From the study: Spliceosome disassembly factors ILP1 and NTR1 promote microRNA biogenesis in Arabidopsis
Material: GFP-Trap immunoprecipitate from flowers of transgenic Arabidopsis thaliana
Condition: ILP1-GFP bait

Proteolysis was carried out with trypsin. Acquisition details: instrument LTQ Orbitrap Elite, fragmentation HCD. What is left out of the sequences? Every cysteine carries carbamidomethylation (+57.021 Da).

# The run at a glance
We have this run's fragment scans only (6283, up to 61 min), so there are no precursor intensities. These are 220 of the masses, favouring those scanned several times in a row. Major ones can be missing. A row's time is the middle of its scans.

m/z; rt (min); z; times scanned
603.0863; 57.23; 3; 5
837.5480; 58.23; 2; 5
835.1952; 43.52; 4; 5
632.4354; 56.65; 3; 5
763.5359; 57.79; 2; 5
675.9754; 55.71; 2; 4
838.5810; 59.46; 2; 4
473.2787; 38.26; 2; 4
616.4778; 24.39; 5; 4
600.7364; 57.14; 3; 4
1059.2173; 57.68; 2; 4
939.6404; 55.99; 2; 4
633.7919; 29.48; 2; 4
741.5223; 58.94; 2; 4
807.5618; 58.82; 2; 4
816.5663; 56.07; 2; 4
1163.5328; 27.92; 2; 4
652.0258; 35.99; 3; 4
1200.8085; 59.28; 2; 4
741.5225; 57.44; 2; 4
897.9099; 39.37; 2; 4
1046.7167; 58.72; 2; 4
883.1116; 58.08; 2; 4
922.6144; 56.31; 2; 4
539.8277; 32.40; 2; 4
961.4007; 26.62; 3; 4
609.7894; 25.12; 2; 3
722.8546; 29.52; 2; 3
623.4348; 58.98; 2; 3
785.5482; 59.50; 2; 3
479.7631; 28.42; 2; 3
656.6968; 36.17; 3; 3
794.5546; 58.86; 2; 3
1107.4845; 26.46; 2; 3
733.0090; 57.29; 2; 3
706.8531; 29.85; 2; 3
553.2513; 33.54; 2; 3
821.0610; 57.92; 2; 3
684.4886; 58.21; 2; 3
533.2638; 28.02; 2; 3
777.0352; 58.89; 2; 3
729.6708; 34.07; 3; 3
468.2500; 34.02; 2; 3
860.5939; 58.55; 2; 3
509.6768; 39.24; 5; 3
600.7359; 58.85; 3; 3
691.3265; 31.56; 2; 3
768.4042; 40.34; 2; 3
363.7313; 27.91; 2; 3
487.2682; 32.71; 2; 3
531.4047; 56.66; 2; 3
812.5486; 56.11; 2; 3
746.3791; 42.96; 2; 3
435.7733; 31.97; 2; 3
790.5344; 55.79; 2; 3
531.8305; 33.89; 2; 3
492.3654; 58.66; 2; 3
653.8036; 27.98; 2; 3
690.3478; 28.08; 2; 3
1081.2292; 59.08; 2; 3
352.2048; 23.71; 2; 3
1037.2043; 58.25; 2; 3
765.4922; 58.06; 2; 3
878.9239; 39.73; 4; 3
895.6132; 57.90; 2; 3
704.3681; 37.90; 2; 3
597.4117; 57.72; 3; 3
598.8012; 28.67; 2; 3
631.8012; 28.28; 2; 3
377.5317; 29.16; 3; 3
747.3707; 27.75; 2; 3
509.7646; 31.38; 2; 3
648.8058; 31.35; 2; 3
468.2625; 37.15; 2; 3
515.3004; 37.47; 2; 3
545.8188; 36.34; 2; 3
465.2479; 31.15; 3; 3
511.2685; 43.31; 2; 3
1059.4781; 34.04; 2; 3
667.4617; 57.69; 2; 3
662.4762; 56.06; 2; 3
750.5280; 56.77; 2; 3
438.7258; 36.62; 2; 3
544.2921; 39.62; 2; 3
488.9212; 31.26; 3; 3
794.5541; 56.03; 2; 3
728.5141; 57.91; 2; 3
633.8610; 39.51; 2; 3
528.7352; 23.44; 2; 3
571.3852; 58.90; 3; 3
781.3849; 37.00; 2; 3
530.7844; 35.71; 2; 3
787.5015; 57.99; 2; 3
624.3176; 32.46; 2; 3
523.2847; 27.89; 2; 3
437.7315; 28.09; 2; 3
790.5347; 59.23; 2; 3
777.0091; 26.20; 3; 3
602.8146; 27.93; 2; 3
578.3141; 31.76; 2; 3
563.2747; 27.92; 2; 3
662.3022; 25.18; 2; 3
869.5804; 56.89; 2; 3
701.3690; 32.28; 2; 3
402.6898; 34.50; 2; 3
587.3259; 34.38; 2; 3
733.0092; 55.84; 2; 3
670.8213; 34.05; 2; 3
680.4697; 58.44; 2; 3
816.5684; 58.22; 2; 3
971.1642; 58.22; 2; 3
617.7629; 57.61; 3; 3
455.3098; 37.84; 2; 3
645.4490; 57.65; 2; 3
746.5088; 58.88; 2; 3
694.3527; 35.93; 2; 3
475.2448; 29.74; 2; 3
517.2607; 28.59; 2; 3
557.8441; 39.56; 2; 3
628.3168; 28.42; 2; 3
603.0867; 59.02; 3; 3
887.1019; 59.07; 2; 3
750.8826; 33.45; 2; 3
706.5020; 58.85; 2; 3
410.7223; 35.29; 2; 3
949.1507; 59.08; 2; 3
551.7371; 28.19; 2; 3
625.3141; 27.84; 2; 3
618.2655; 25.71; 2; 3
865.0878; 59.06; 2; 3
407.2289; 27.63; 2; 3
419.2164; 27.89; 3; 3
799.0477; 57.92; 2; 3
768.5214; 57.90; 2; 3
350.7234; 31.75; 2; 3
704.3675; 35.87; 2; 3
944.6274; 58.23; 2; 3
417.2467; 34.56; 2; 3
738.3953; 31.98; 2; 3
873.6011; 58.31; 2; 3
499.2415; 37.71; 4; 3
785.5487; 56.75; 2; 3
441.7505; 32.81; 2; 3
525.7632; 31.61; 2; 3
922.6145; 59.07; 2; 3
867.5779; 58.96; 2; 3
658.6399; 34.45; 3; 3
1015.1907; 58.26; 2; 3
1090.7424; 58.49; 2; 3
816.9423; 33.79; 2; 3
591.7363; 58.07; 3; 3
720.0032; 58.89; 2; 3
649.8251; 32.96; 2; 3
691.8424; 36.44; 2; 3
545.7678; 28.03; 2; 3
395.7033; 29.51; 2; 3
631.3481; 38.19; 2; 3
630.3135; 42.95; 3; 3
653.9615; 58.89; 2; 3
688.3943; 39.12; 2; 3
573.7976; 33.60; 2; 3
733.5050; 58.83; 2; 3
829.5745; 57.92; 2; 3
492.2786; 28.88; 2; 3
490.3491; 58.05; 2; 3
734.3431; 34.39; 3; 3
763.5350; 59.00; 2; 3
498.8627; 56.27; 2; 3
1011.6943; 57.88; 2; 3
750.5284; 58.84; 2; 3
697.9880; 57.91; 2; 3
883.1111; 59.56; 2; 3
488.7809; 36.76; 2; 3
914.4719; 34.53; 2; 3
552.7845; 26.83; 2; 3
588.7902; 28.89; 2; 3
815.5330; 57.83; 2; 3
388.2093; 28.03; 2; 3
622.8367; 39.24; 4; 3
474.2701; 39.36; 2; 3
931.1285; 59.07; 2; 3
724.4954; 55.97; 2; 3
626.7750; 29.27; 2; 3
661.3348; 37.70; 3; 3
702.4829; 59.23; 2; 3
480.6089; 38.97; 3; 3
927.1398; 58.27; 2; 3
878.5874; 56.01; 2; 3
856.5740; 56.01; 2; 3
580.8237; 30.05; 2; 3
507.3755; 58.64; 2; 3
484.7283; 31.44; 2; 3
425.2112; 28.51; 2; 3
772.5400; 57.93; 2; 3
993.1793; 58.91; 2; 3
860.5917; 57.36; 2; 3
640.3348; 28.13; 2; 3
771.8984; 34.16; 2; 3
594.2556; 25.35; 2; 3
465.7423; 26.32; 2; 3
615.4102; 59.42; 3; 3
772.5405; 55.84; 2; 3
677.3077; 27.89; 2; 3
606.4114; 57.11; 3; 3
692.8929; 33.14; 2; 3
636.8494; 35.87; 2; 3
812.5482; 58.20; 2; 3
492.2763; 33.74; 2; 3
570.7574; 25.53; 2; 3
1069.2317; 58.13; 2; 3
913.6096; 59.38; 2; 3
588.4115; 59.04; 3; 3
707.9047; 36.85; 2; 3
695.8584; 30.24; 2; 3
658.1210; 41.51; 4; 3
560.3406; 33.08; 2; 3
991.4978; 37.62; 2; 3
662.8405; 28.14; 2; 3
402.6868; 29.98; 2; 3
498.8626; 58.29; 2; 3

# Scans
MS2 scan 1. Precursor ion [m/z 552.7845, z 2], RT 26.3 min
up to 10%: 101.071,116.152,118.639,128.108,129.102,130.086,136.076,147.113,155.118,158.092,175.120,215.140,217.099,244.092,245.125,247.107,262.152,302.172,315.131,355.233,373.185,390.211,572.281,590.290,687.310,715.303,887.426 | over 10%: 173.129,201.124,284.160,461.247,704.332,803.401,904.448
Explained peaks: 175.120 = y1 +R | 262.152 = y2 +S | 390.211 = y3 +Q | 461.247 = y4 +A | 590.290 = y5 +E | 704.332 = y6 +N | 803.401 = y7 +V | 904.448 = y8 +T | 201.124 = b2 +SI | 302.172 = b3 +T | 158.092 = y1-NH3 | 245.125 = y2-NH3 | 373.185 = y3-NH3 | 572.281 = y5-H2O | 687.310 = y6-NH3 | 887.426 = y8-NH3 | 284.160 = b3-H2O | 173.129 = a2 | 215.140 = internal-IT | 244.092 = internal-NE | 315.131 = internal-NEA | 101.071 = immonium Q
Top hit: SITVNEAQSR
Estimated probability: 99%
Other possibilities: none

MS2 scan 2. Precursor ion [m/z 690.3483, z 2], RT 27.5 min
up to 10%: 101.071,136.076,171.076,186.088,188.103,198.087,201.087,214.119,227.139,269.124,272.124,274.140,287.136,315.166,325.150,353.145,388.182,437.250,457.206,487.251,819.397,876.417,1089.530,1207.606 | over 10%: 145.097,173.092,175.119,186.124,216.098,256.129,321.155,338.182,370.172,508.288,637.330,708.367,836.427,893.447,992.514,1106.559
Explained peaks: 175.119 = y1 +R | 338.182 = y2 +Y | 437.250 = y3 +V | 508.288 = y4 +A | 637.330 = y5 +E | 708.367 = y6 +A | 836.427 = y7 +Q | 893.447 = y8 +G | 992.514 = y9 +V | 1106.559 = y10 +N | 1207.606 = y11 +T | 173.092 = b2 +TA | 274.140 = b3 +T | 388.182 = b4 +N | 487.251 = b5 +V | 321.155 = y2-NH3 | 819.397 = y7-NH3 | 876.417 = y8-NH3 | 1089.530 = y10-NH3 | 256.129 = b3-H2O | 370.172 = b4-H2O | 145.097 = a2 | 186.088 = internal-GQ | 186.124 = internal-NV-CO | 188.103 = internal-TN-CO | 198.087 = internal-TN-H2O | 201.087 = internal-AE | 214.119 = internal-NV | 216.098 = internal-TN | 269.124 = internal-ATN-H2O | 272.124 = internal-AEA | 287.136 = internal-ATN | 315.166 = internal-TNV | 101.071 = immonium Q | 136.076 = immonium Y
Top hit: TATNVGQAEAVYR
Estimated probability: 99%
Other possibilities: none

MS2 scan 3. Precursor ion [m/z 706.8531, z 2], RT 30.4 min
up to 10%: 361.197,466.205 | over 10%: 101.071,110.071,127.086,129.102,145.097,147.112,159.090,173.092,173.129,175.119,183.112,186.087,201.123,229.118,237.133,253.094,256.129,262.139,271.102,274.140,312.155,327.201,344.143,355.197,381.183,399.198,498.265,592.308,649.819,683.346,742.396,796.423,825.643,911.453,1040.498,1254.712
Explained peaks: 147.112 = y1 +K | 262.139 = y2 +D | 399.198 = y3 +H | 498.265 = y4 +V | 683.346 = y6 +AN | 796.423 = y7 +I | 911.453 = y8 +D | 1040.498 = y9 +E | 173.092 = b2 +TA | 274.140 = b3 +T | 129.102 = y1-H2O | 381.183 = y3-H2O | 256.129 = b3-H2O | 355.197 = b4-H2O | 145.097 = a2 | 173.129 = internal-TV-CO | 183.112 = internal-TV-H2O | 186.087 = internal-AN | 201.123 = internal-TV | 229.118 = internal-VE | 237.133 = internal-VH | 253.094 = internal-HD | 344.143 = internal-VED | 466.205 = internal-NVHD | 110.071 = immonium H
Top hit: TATVEDIANVHDK
Estimated probability: 99%
Other possibilities: none

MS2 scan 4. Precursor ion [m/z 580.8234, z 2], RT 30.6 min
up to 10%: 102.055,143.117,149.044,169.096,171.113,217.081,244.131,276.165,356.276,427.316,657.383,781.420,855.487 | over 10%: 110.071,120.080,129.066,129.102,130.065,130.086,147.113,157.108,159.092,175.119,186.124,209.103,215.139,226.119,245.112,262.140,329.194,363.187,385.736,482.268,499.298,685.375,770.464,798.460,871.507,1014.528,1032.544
Explained peaks: 147.113 = y1 +K | 262.140 = y2 +D | 363.187 = y3 +T | 499.298 = b4 | 685.375 = b5 +W | 798.460 = b6 +L | 1014.528 = b8 +TD | 129.102 = y1-H2O | 130.086 = y1-NH3 | 244.131 = y2-H2O | 245.112 = y2-NH3 | 482.268 = b4-NH3 | 356.276 = a3 | 657.383 = a5 | 770.464 = a6 | 215.139 = internal-LT | 217.081 = internal-TD | 159.092 = immonium W
Top hit: RKVDWLTDK
Estimated probability: 99%
Other possibilities: none

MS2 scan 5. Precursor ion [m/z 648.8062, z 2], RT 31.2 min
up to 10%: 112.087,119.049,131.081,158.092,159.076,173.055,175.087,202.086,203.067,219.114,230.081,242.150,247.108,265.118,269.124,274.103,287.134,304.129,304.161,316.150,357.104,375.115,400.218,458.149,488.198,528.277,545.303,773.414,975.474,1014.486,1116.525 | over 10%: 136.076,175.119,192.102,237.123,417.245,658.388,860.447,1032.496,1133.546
Explained peaks: 175.119 = y1 +R | 304.161 = y2 +E | 417.245 = y3 +L | 545.303 = y4 +Q | 658.388 = y5 +L | 773.414 = y6 +D | 860.447 = y7 +S | 975.474 = y8 +D | 1032.496 = y9 +G | 1133.546 = y10 +T | 265.118 = b2 +YT | 158.092 = y1-NH3 | 287.134 = y2-NH3 | 400.218 = y3-NH3 | 528.277 = y4-NH3 | 1014.486 = y9-H2O | 1116.525 = y10-NH3 | 247.108 = b2-H2O | 304.129 = b3-H2O | 237.123 = a2 | 131.081 = internal-TG-CO | 159.076 = internal-TG | 173.055 = internal-GD | 203.067 = internal-DS | 242.150 = internal-LQ | 274.103 = internal-TGD | 316.150 = internal-SDL | 375.115 = internal-GDSD | 112.087 = immonium R-NH3 | 136.076 = immonium Y
Top hit: YTGDSDLQLER
Estimated probability: 99%
Other possibilities: none

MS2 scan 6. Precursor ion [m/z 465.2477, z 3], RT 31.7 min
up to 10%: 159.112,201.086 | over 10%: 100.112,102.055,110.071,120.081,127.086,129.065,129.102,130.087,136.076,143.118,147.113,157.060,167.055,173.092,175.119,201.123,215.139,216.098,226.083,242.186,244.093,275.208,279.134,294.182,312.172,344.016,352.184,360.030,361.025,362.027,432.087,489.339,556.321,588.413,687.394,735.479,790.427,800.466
Explained peaks: 147.113 = y1 +K | 275.208 = y2 +K | 489.339 = y4 +TI | 588.413 = y5 +V | 735.479 = y6 +F | 216.098 = b2 +TN | 129.102 = y1-H2O | 130.087 = y1-NH3 | 102.055 = immonium E | 120.081 = immonium F
Top hit: TNAENEFVTIKK
Estimated probability: 99%
Other possibilities: none

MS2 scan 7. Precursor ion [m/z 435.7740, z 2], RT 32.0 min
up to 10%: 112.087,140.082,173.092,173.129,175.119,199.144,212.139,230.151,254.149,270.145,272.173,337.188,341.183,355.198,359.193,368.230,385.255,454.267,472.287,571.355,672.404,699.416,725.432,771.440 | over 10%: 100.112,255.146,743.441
Explained peaks: 175.119 = y1 +R | 272.173 = y2 +P | 385.255 = y3 +I | 472.287 = y4 +S | 672.404 = y6 +SL | 199.144 = b2 +VV | 255.146 = y2-NH3 | 368.230 = y3-NH3 | 112.087 = immonium R-NH3
Top hit: VVSLSIPR
Estimated probability: 98%
Other possibilities: none

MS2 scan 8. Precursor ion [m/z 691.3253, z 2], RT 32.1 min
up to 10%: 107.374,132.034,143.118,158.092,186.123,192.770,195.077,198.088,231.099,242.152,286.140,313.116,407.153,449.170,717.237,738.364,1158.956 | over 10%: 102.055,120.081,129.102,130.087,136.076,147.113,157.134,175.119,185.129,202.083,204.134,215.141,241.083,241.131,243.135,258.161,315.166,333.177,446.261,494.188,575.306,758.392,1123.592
Explained peaks: 147.113 = y1 +K | 204.134 = y2 +G | 333.177 = y3 +E | 446.261 = y4 +L | 575.306 = y5 +E | 738.364 = y6 +Y | 185.129 = b2 +AL | 129.102 = y1-H2O | 130.087 = y1-NH3 | 186.123 = y2-H2O | 315.166 = y3-H2O | 157.134 = a2 | 202.083 = internal-SN | 215.141 = internal-LE-CO | 243.135 = internal-LE | 407.153 = internal-NYE | 494.188 = internal-ESNY | 102.055 = immonium E | 136.076 = immonium Y
Top hit: ALEESNYELEGK
Estimated probability: 99%
Other possibilities: none

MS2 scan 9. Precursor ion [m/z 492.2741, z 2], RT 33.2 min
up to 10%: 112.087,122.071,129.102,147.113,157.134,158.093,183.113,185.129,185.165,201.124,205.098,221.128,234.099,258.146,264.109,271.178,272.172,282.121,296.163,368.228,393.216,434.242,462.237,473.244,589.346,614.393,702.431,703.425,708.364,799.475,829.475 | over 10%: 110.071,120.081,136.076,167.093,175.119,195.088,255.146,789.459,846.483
Explained peaks: 175.119 = y1 +R | 272.172 = y2 +P | 589.346 = y5 +GFL | 702.431 = y6 +L | 789.459 = y7 +S | 846.483 = y8 +G | 195.088 = b2 +HG | 282.121 = b3 +S | 158.093 = y1-NH3 | 255.146 = y2-NH3 | 368.228 = y3-NH3 | 264.109 = b3-H2O | 167.093 = a2 | 183.113 = internal-SL-H2O | 201.124 = internal-SL | 205.098 = internal-GF | 258.146 = internal-GSL | 110.071 = immonium H | 112.087 = immonium R-NH3 | 120.081 = immonium F
Top hit: HGSLGFLPR
Estimated probability: 99%
Other possibilities: none

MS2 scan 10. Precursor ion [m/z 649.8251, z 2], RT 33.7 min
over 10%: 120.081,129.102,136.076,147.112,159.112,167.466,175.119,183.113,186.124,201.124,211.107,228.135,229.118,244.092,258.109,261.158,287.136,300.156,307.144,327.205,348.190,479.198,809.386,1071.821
Explained peaks: 147.112 = y1 +K | 261.158 = y3 +GG | 348.190 = y4 +S | 809.386 = y8 | 228.135 = b2 +IN | 327.205 = b3 +V | 129.102 = y1-H2O | 186.124 = y2-H2O | 211.107 = b2-NH3 | 244.092 = internal-NE | 120.081 = immonium F | 136.076 = immonium Y
Top hit: INVYFNEASGGK
Estimated probability: 90%
Other possibilities: none

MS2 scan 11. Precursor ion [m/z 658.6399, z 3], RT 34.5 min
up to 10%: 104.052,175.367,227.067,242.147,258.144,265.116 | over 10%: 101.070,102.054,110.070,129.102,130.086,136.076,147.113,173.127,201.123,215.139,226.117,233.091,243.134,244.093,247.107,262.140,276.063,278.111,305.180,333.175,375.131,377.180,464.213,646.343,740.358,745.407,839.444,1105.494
Explained peaks: 147.113 = y1 +K | 262.140 = y2 +D | 333.175 = y3 +A | 464.213 = y4 +M | 740.358 = y6 +YI | 839.444 = y7 +V | 243.134 = b2 +LE | 129.102 = y1-H2O | 130.086 = y1-NH3 | 215.139 = a2 | 278.111 = internal-YN | 377.180 = internal-NVY | 102.054 = immonium E | 104.052 = immonium M | 110.070 = immonium H | 136.076 = immonium Y
Top hit: LEYNYNSHNVYIMADK
Estimated probability: 90%
Other possibilities: none

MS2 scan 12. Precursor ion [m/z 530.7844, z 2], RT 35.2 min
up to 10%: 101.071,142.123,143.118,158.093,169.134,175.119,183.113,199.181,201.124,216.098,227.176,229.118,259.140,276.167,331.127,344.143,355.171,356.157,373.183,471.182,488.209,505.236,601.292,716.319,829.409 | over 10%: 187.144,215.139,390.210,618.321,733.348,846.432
Explained peaks: 175.119 = y1 +R | 276.167 = y2 +T | 390.210 = y3 +N | 505.236 = y4 +D | 618.321 = y5 +I | 733.348 = y6 +D | 846.432 = y7 +L | 215.139 = b2 +TL | 158.093 = y1-NH3 | 259.140 = y2-NH3 | 373.183 = y3-NH3 | 488.209 = y4-NH3 | 601.292 = y5-NH3 | 716.319 = y6-NH3 | 829.409 = y7-NH3 | 187.144 = a2 | 199.181 = internal-LL-CO | 201.124 = internal-LD-CO | 216.098 = internal-NT | 227.176 = internal-LL | 229.118 = internal-LD | 331.127 = internal-DNT | 344.143 = internal-DID
Top hit: TLLDIDNTR
Estimated probability: 99%
Other possibilities: none

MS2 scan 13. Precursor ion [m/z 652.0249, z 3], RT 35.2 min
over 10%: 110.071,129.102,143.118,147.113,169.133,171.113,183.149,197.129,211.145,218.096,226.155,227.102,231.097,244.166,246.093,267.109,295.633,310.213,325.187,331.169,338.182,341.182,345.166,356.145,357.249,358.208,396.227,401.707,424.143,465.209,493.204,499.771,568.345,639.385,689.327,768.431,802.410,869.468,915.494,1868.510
Explained peaks: 147.113 = y1 +K | 244.166 = y2 +P | 358.208 = y3 +N | 568.345 = y5 +PL | 639.385 = y6 +A | 768.431 = y7 +E | 869.468 = y8 +T | 171.113 = b2 +VA | 129.102 = y1-H2O | 226.155 = y2-H2O | 341.182 = y3-NH3 | 143.118 = a2 | 169.133 = internal-PV-CO | 183.149 = internal-PL-CO | 197.129 = internal-PV | 211.145 = internal-PL | 227.102 = internal-PE | 231.097 = internal-TE | 267.109 = internal-EH | 310.213 = internal-PVL | 325.187 = internal-PLN | 356.145 = internal-PEE | 396.227 = internal-APLN | 493.204 = internal-PEEH | 689.327 = internal-PEEHPV | 110.071 = immonium H
Top hit: VAPEEHPVLLTEAPLNPK
Estimated probability: 90%
Other possibilities: none

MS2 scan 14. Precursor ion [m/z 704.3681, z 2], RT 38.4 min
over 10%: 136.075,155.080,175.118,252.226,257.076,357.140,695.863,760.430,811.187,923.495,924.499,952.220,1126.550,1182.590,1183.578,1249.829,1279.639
Explained peaks: 175.118 = y1 +R | 760.430 = y6 | 923.495 = y7 +Y | 1182.590 = y10 +GSD | 1279.639 = y11 +P | 695.863 = prec-NH3++ | 155.080 = internal-PG | 357.140 = internal-PGSD | 136.075 = immonium Y
Top hit: KPGSDYILMVER
Estimated probability: 90%
Other possibilities: none

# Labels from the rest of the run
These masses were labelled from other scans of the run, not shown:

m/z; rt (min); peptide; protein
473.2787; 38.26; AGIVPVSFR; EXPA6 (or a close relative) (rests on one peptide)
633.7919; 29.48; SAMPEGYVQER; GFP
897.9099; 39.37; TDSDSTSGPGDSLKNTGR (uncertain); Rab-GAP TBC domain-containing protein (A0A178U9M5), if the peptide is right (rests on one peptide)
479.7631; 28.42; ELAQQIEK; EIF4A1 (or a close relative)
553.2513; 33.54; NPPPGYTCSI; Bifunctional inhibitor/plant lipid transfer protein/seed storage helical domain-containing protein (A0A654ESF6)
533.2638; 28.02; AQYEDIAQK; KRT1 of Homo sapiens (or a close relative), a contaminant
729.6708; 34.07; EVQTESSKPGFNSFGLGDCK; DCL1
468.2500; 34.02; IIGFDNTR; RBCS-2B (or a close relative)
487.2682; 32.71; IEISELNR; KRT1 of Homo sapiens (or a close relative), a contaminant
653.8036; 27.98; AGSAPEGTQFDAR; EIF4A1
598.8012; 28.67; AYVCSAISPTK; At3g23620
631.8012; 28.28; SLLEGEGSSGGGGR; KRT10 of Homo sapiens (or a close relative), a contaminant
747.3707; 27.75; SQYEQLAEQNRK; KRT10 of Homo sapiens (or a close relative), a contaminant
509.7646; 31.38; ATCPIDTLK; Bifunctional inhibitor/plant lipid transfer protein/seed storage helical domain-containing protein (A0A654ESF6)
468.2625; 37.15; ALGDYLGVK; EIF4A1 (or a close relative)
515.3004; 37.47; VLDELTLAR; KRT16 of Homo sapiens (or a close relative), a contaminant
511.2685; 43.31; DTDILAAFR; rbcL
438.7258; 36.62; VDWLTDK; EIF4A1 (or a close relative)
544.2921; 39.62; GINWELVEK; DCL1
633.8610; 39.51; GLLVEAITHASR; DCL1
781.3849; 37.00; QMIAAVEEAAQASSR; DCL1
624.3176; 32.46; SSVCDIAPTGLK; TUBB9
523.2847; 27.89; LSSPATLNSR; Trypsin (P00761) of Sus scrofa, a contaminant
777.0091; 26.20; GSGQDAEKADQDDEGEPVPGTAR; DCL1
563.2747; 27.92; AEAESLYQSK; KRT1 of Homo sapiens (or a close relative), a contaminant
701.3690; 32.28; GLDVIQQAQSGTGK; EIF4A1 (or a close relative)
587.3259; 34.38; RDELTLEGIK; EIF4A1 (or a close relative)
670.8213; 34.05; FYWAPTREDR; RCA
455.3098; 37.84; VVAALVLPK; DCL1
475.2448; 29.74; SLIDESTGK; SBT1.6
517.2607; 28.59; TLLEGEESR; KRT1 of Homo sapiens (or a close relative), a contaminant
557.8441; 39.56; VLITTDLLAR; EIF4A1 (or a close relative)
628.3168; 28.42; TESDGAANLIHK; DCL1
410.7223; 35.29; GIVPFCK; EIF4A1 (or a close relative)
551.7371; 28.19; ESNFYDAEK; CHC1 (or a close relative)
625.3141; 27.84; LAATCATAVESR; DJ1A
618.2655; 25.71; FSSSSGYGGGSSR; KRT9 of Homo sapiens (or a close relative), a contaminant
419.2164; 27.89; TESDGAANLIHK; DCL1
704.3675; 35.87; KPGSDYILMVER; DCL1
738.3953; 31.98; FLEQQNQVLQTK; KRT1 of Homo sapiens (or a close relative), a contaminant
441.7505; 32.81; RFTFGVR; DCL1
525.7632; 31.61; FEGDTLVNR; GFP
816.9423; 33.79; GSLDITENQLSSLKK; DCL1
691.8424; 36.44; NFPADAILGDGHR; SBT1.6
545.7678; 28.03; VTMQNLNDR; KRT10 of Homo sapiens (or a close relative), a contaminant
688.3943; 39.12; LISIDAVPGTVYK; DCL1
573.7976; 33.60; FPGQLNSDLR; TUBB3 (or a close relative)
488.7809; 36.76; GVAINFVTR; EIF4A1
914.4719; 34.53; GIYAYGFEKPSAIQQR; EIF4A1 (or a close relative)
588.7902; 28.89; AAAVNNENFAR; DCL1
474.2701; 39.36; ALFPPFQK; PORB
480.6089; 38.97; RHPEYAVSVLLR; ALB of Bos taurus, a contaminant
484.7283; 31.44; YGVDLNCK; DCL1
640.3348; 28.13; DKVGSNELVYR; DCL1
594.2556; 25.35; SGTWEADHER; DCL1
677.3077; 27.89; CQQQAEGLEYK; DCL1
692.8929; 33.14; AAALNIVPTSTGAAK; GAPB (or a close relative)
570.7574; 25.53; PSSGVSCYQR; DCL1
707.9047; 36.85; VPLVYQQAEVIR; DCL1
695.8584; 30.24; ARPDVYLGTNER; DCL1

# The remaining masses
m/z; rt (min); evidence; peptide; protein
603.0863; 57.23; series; likely a PEG-type polymer or detergent, in a series with steps of C2H4O; -
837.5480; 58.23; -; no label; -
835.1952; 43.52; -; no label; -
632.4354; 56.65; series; likely a PEG-type polymer or detergent, in a series with steps of C2H4O; -
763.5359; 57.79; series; likely a PEG-type polymer or detergent, in a series with steps of C2H4O; -
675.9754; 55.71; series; likely a PEG-type polymer or detergent, in a series with steps of C2H4O; -
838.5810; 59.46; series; likely a PEG-type polymer or detergent, in a series with steps of C2H4O; -
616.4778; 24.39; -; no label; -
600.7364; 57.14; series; likely a PEG-type polymer or detergent, in a series with steps of C2H4O; -
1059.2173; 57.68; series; likely a PEG-type polymer or detergent, in a series with steps of C2H4O; -
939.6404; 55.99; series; likely a PEG-type polymer or detergent, in a series with steps of C2H4O; -
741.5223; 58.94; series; likely a PEG-type polymer or detergent, in a series with steps of C2H4O; -
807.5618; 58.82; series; likely a PEG-type polymer or detergent, in a series with steps of C2H4O; -
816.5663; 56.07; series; likely a PEG-type polymer or detergent, in a series with steps of C2H4O; -
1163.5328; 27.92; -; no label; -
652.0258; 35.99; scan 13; VAPEEHPVLLTEAPLNPK; ACT11 (or a close relative)
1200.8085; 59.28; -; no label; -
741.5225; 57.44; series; likely a PEG-type polymer or detergent, in a series with steps of C2H4O; -
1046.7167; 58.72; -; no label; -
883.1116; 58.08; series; likely a PEG-type polymer or detergent, in a series with steps of C2H4O; -
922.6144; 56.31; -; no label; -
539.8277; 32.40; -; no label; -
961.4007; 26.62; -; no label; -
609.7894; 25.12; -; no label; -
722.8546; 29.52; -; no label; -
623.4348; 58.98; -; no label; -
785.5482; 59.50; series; likely a PEG-type polymer or detergent, in a series with steps of C2H4O; -
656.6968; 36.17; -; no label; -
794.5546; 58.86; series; likely a PEG-type polymer or detergent, in a series with steps of C2H4O; -
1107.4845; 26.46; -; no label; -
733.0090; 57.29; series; likely a PEG-type polymer or detergent, in a series with steps of C2H4O; -
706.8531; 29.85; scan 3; TATVEDIANVHDK; HDA14
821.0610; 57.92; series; likely a PEG-type polymer or detergent, in a series with steps of C2H4O; -
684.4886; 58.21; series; likely a PEG-type polymer or detergent, in a series with steps of C2H4O; -
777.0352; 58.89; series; likely a PEG-type polymer or detergent, in a series with steps of C2H4O; -
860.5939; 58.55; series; likely a PEG-type polymer or detergent, in a series with steps of C2H4O; -
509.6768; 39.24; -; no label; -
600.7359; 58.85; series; likely a PEG-type polymer or detergent, in a series with steps of C2H4O; -
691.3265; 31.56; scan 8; ALEESNYELEGK; KRT10 of Homo sapiens (or a close relative), a contaminant
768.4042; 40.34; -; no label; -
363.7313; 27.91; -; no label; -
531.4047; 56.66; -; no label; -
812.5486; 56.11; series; likely a PEG-type polymer or detergent, in a series with steps of C2H4O; -
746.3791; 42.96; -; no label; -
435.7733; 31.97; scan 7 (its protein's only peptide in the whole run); VVSLSIPR; ZAR1 (rests on one peptide)
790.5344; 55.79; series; likely a PEG-type polymer or detergent, in a series with steps of C2H4O; -
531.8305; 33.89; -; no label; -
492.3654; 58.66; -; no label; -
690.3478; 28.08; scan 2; TATNVGQAEAVYR; SBT1.6
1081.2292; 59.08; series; likely a PEG-type polymer or detergent, in a series with steps of C2H4O; -
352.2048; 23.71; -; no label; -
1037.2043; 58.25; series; likely a PEG-type polymer or detergent, in a series with steps of C2H4O; -
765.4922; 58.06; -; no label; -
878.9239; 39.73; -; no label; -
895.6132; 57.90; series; likely a PEG-type polymer or detergent, in a series with steps of C2H4O; -
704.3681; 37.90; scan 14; KPGSDYILMVER; DCL1
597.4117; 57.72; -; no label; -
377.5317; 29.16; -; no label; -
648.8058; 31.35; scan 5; YTGDSDLQLER; TUBB3
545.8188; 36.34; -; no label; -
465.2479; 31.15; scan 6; TNAENEFVTIKK; KRT1 of Homo sapiens (or a close relative), a contaminant
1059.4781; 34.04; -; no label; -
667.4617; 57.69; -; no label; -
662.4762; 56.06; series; likely a PEG-type polymer or detergent, in a series with steps of C2H4O; -
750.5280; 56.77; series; likely a PEG-type polymer or detergent, in a series with steps of C2H4O; -
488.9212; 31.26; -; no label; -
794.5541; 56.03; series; likely a PEG-type polymer or detergent, in a series with steps of C2H4O; -
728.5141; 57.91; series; likely a PEG-type polymer or detergent, in a series with steps of C2H4O; -
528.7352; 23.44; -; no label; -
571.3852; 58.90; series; likely a PEG-type polymer or detergent, in a series with steps of C2H4O; -
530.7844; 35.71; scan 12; TLLDIDNTR; KRT9 of Homo sapiens (or a close relative), a contaminant
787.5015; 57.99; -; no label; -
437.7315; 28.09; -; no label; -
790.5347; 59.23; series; likely a PEG-type polymer or detergent, in a series with steps of C2H4O; -
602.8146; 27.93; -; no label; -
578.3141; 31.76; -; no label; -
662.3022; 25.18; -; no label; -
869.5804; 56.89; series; likely a PEG-type polymer or detergent, in a series with steps of C2H4O; -
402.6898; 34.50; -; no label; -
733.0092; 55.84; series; likely a PEG-type polymer or detergent, in a series with steps of C2H4O; -
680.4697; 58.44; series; likely a PEG-type polymer or detergent, in a series with steps of C2H4O; -
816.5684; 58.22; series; likely a PEG-type polymer or detergent, in a series with steps of C2H4O; -
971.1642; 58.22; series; likely a PEG-type polymer or detergent, in a series with steps of C2H4O; -
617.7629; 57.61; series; likely a PEG-type polymer or detergent, in a series with steps of C2H4O; -
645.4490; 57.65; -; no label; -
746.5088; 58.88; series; likely a PEG-type polymer or detergent, in a series with steps of C2H4O; -
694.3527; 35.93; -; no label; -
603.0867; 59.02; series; likely a PEG-type polymer or detergent, in a series with steps of C2H4O; -
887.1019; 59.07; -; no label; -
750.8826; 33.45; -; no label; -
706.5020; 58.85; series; likely a PEG-type polymer or detergent, in a series with steps of C2H4O; -
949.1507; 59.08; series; likely a PEG-type polymer or detergent, in a series with steps of C2H4O; -
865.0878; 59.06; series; likely a PEG-type polymer or detergent, in a series with steps of C2H4O; -
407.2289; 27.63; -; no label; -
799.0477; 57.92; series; likely a PEG-type polymer or detergent, in a series with steps of C2H4O; -
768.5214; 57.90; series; likely a PEG-type polymer or detergent, in a series with steps of C2H4O; -
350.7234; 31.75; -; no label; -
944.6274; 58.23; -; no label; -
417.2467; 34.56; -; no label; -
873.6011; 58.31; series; likely a PEG-type polymer or detergent, in a series with steps of C2H4O; -
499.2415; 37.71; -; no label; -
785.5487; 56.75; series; likely a PEG-type polymer or detergent, in a series with steps of C2H4O; -
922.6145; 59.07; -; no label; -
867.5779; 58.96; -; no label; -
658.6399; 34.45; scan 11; LEYNYNSHNVYIMADK; GFP
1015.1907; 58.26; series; likely a PEG-type polymer or detergent, in a series with steps of C2H4O; -
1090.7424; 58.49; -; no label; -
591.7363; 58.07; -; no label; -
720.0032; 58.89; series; likely a PEG-type polymer or detergent, in a series with steps of C2H4O; -
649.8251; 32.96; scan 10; INVYFNEASGGK; TUBB9
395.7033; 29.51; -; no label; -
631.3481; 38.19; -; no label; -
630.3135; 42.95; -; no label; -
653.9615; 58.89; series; likely a PEG-type polymer or detergent, in a series with steps of C2H4O; -
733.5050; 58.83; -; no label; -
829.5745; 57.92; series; likely a PEG-type polymer or detergent, in a series with steps of C2H4O; -
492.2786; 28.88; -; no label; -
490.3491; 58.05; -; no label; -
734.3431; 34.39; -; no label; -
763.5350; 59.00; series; likely a PEG-type polymer or detergent, in a series with steps of C2H4O; -
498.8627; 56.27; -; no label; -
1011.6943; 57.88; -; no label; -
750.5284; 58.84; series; likely a PEG-type polymer or detergent, in a series with steps of C2H4O; -
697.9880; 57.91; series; likely a PEG-type polymer or detergent, in a series with steps of C2H4O; -
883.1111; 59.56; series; likely a PEG-type polymer or detergent, in a series with steps of C2H4O; -
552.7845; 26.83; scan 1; SITVNEAQSR; RBG7
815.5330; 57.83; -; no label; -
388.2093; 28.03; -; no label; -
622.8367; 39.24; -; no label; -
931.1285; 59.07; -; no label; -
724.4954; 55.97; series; likely a PEG-type polymer or detergent, in a series with steps of C2H4O; -
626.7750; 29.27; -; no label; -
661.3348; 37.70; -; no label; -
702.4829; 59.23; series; likely a PEG-type polymer or detergent, in a series with steps of C2H4O; -
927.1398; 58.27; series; likely a PEG-type polymer or detergent, in a series with steps of C2H4O; -
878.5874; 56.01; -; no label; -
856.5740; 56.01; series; likely a PEG-type polymer or detergent, in a series with steps of C2H4O; -
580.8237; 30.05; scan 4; RKVDWLTDK; EIF4A1 (or a close relative)
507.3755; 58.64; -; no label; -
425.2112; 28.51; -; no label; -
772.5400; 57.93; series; likely a PEG-type polymer or detergent, in a series with steps of C2H4O; -
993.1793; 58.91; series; likely a PEG-type polymer or detergent, in a series with steps of C2H4O; -
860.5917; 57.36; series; likely a PEG-type polymer or detergent, in a series with steps of C2H4O; -
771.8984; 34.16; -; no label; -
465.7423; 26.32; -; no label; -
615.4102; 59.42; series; likely a PEG-type polymer or detergent, in a series with steps of C2H4O; -
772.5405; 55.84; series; likely a PEG-type polymer or detergent, in a series with steps of C2H4O; -
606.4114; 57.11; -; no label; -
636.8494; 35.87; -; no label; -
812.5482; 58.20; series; likely a PEG-type polymer or detergent, in a series with steps of C2H4O; -
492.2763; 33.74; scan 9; HGSLGFLPR; ARP1 (or a close relative)
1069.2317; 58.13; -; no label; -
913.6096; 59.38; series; likely a PEG-type polymer or detergent, in a series with steps of C2H4O; -
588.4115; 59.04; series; likely a PEG-type polymer or detergent, in a series with steps of C2H4O; -
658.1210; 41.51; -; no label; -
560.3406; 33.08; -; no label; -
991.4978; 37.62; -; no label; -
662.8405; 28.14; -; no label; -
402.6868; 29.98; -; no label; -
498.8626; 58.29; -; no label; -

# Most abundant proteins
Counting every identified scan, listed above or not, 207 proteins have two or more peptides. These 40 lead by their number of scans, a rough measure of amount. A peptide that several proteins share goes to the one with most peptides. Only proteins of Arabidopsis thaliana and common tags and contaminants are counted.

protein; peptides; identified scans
Endoribonuclease Dicer homolog 1 (DCL1, Q9SP32); 103; 272
Keratin, type II cytoskeletal 1 (KRT1, P04264, Homo sapiens), a common contaminant; 31; 65
Eukaryotic initiation factor 4A-1 (EIF4A1, P41376); 20; 55
Keratin, type I cytoskeletal 10 (KRT10, P13645, Homo sapiens), a common contaminant; 23; 45
Green fluorescent protein (GFP, P42212, Aequorea victoria); 9; 32
Tubulin beta-3 chain (TUBB3, Q9ASR0); 10; 28
Keratin, type II cytoskeletal 2 epidermal (KRT2, P35908, Homo sapiens), a common contaminant; 18; 26
Keratin, type I cytoskeletal 9 (KRT9, P35527, Homo sapiens), a common contaminant; 15; 26
Ribulose bisphosphate carboxylase large chain (rbcL, O03042); 14; 25
Elongation factor 1-alpha 1 (A1, P0DH99); 14; 24
Clathrin heavy chain 1 (CHC1, Q0WNJ6); 22; 22
Subtilisin-like protease SBT1.6 (SBT1.6, O49607); 13; 22
Keratin, type II cytoskeletal 5 (KRT5, P13647, Homo sapiens), a common contaminant; 16; 20
Ribulose bisphosphate carboxylase/oxygenase activase, chloroplastic (RCA, P10896); 13; 20
Actin-8 (ACT8, Q96293) (or a close relative); 12; 19
Tubulin alpha-2 chain (TUBA2, B9DGT7); 9; 15
Keratin, type I cytoskeletal 16 (KRT16, P08779, Homo sapiens), a common contaminant; 12; 14
Actin-11 (ACT11, P53496); 6; 14
Trypsin (P00761, Sus scrofa), a common contaminant; 4; 13
Heat shock 70 kDa protein 1 (HSP70-1, P22953); 10; 12
DEAD-box ATP-dependent RNA helicase 3, chloroplastic (RH3, Q8L7S8); 9; 10
Keratin, type II cytoskeletal 6B (KRT6B, P04259, Homo sapiens), a common contaminant; 8; 10
Albumin (ALB, P02769, Bos taurus), a common contaminant; 8; 9
Protein DJ-1 homolog A (DJ1A, Q9FPF0); 5; 9
Berberine bridge enzyme-like 16 (At2g34810, O64745); 8; 8
ATP synthase subunit alpha, chloroplastic (atpA, P56757); 7; 8
Ribulose bisphosphate carboxylase small subunit 2B, chloroplastic (RBCS-2B, P10797) (or a close relative); 5; 8
Histone deacetylase 14, chloroplastic (HDA14, Q941D6); 5; 8
Bifunctional inhibitor/plant lipid transfer protein/seed storage helical domain-containing protein (AN1_LOCUS7698, A0A654ESF6); 4; 8
Cullin-associated NEDD8-dissociated protein 1 (CAND1, Q8L5Y6); 7; 7
Brefeldin A-inhibited guanine nucleotide-exchange protein 5 (BIG5, F4IXW2); 7; 7
Nucleolar protein 56 (At1g56110, A0A178WNA8); 7; 7
Heat shock protein 90-2 (HSP90-2, P55737); 6; 7
Glyceraldehyde-3-phosphate dehydrogenase GAPC2, cytosolic (GAPC2, Q9FX54) (or a close relative); 6; 7
ABC transporter F family member 1 (ABCF1, Q9FJH6); 5; 7
Protochlorophyllide reductase C, chloroplastic (PORC, O48741); 6; 6
Histone deacetylase 5 (HDA5, Q8RX28); 6; 6
N-(sulfonatooxy)alkenimidothioic acid sulfate-lyase (epithionitrile-forming) (ESP, Q8RY71); 6; 6
Heat shock 70 kDa protein BIP2 (BIP2, Q39043); 6; 6
Protein ILITYHIA (ILA, F4I893); 6; 6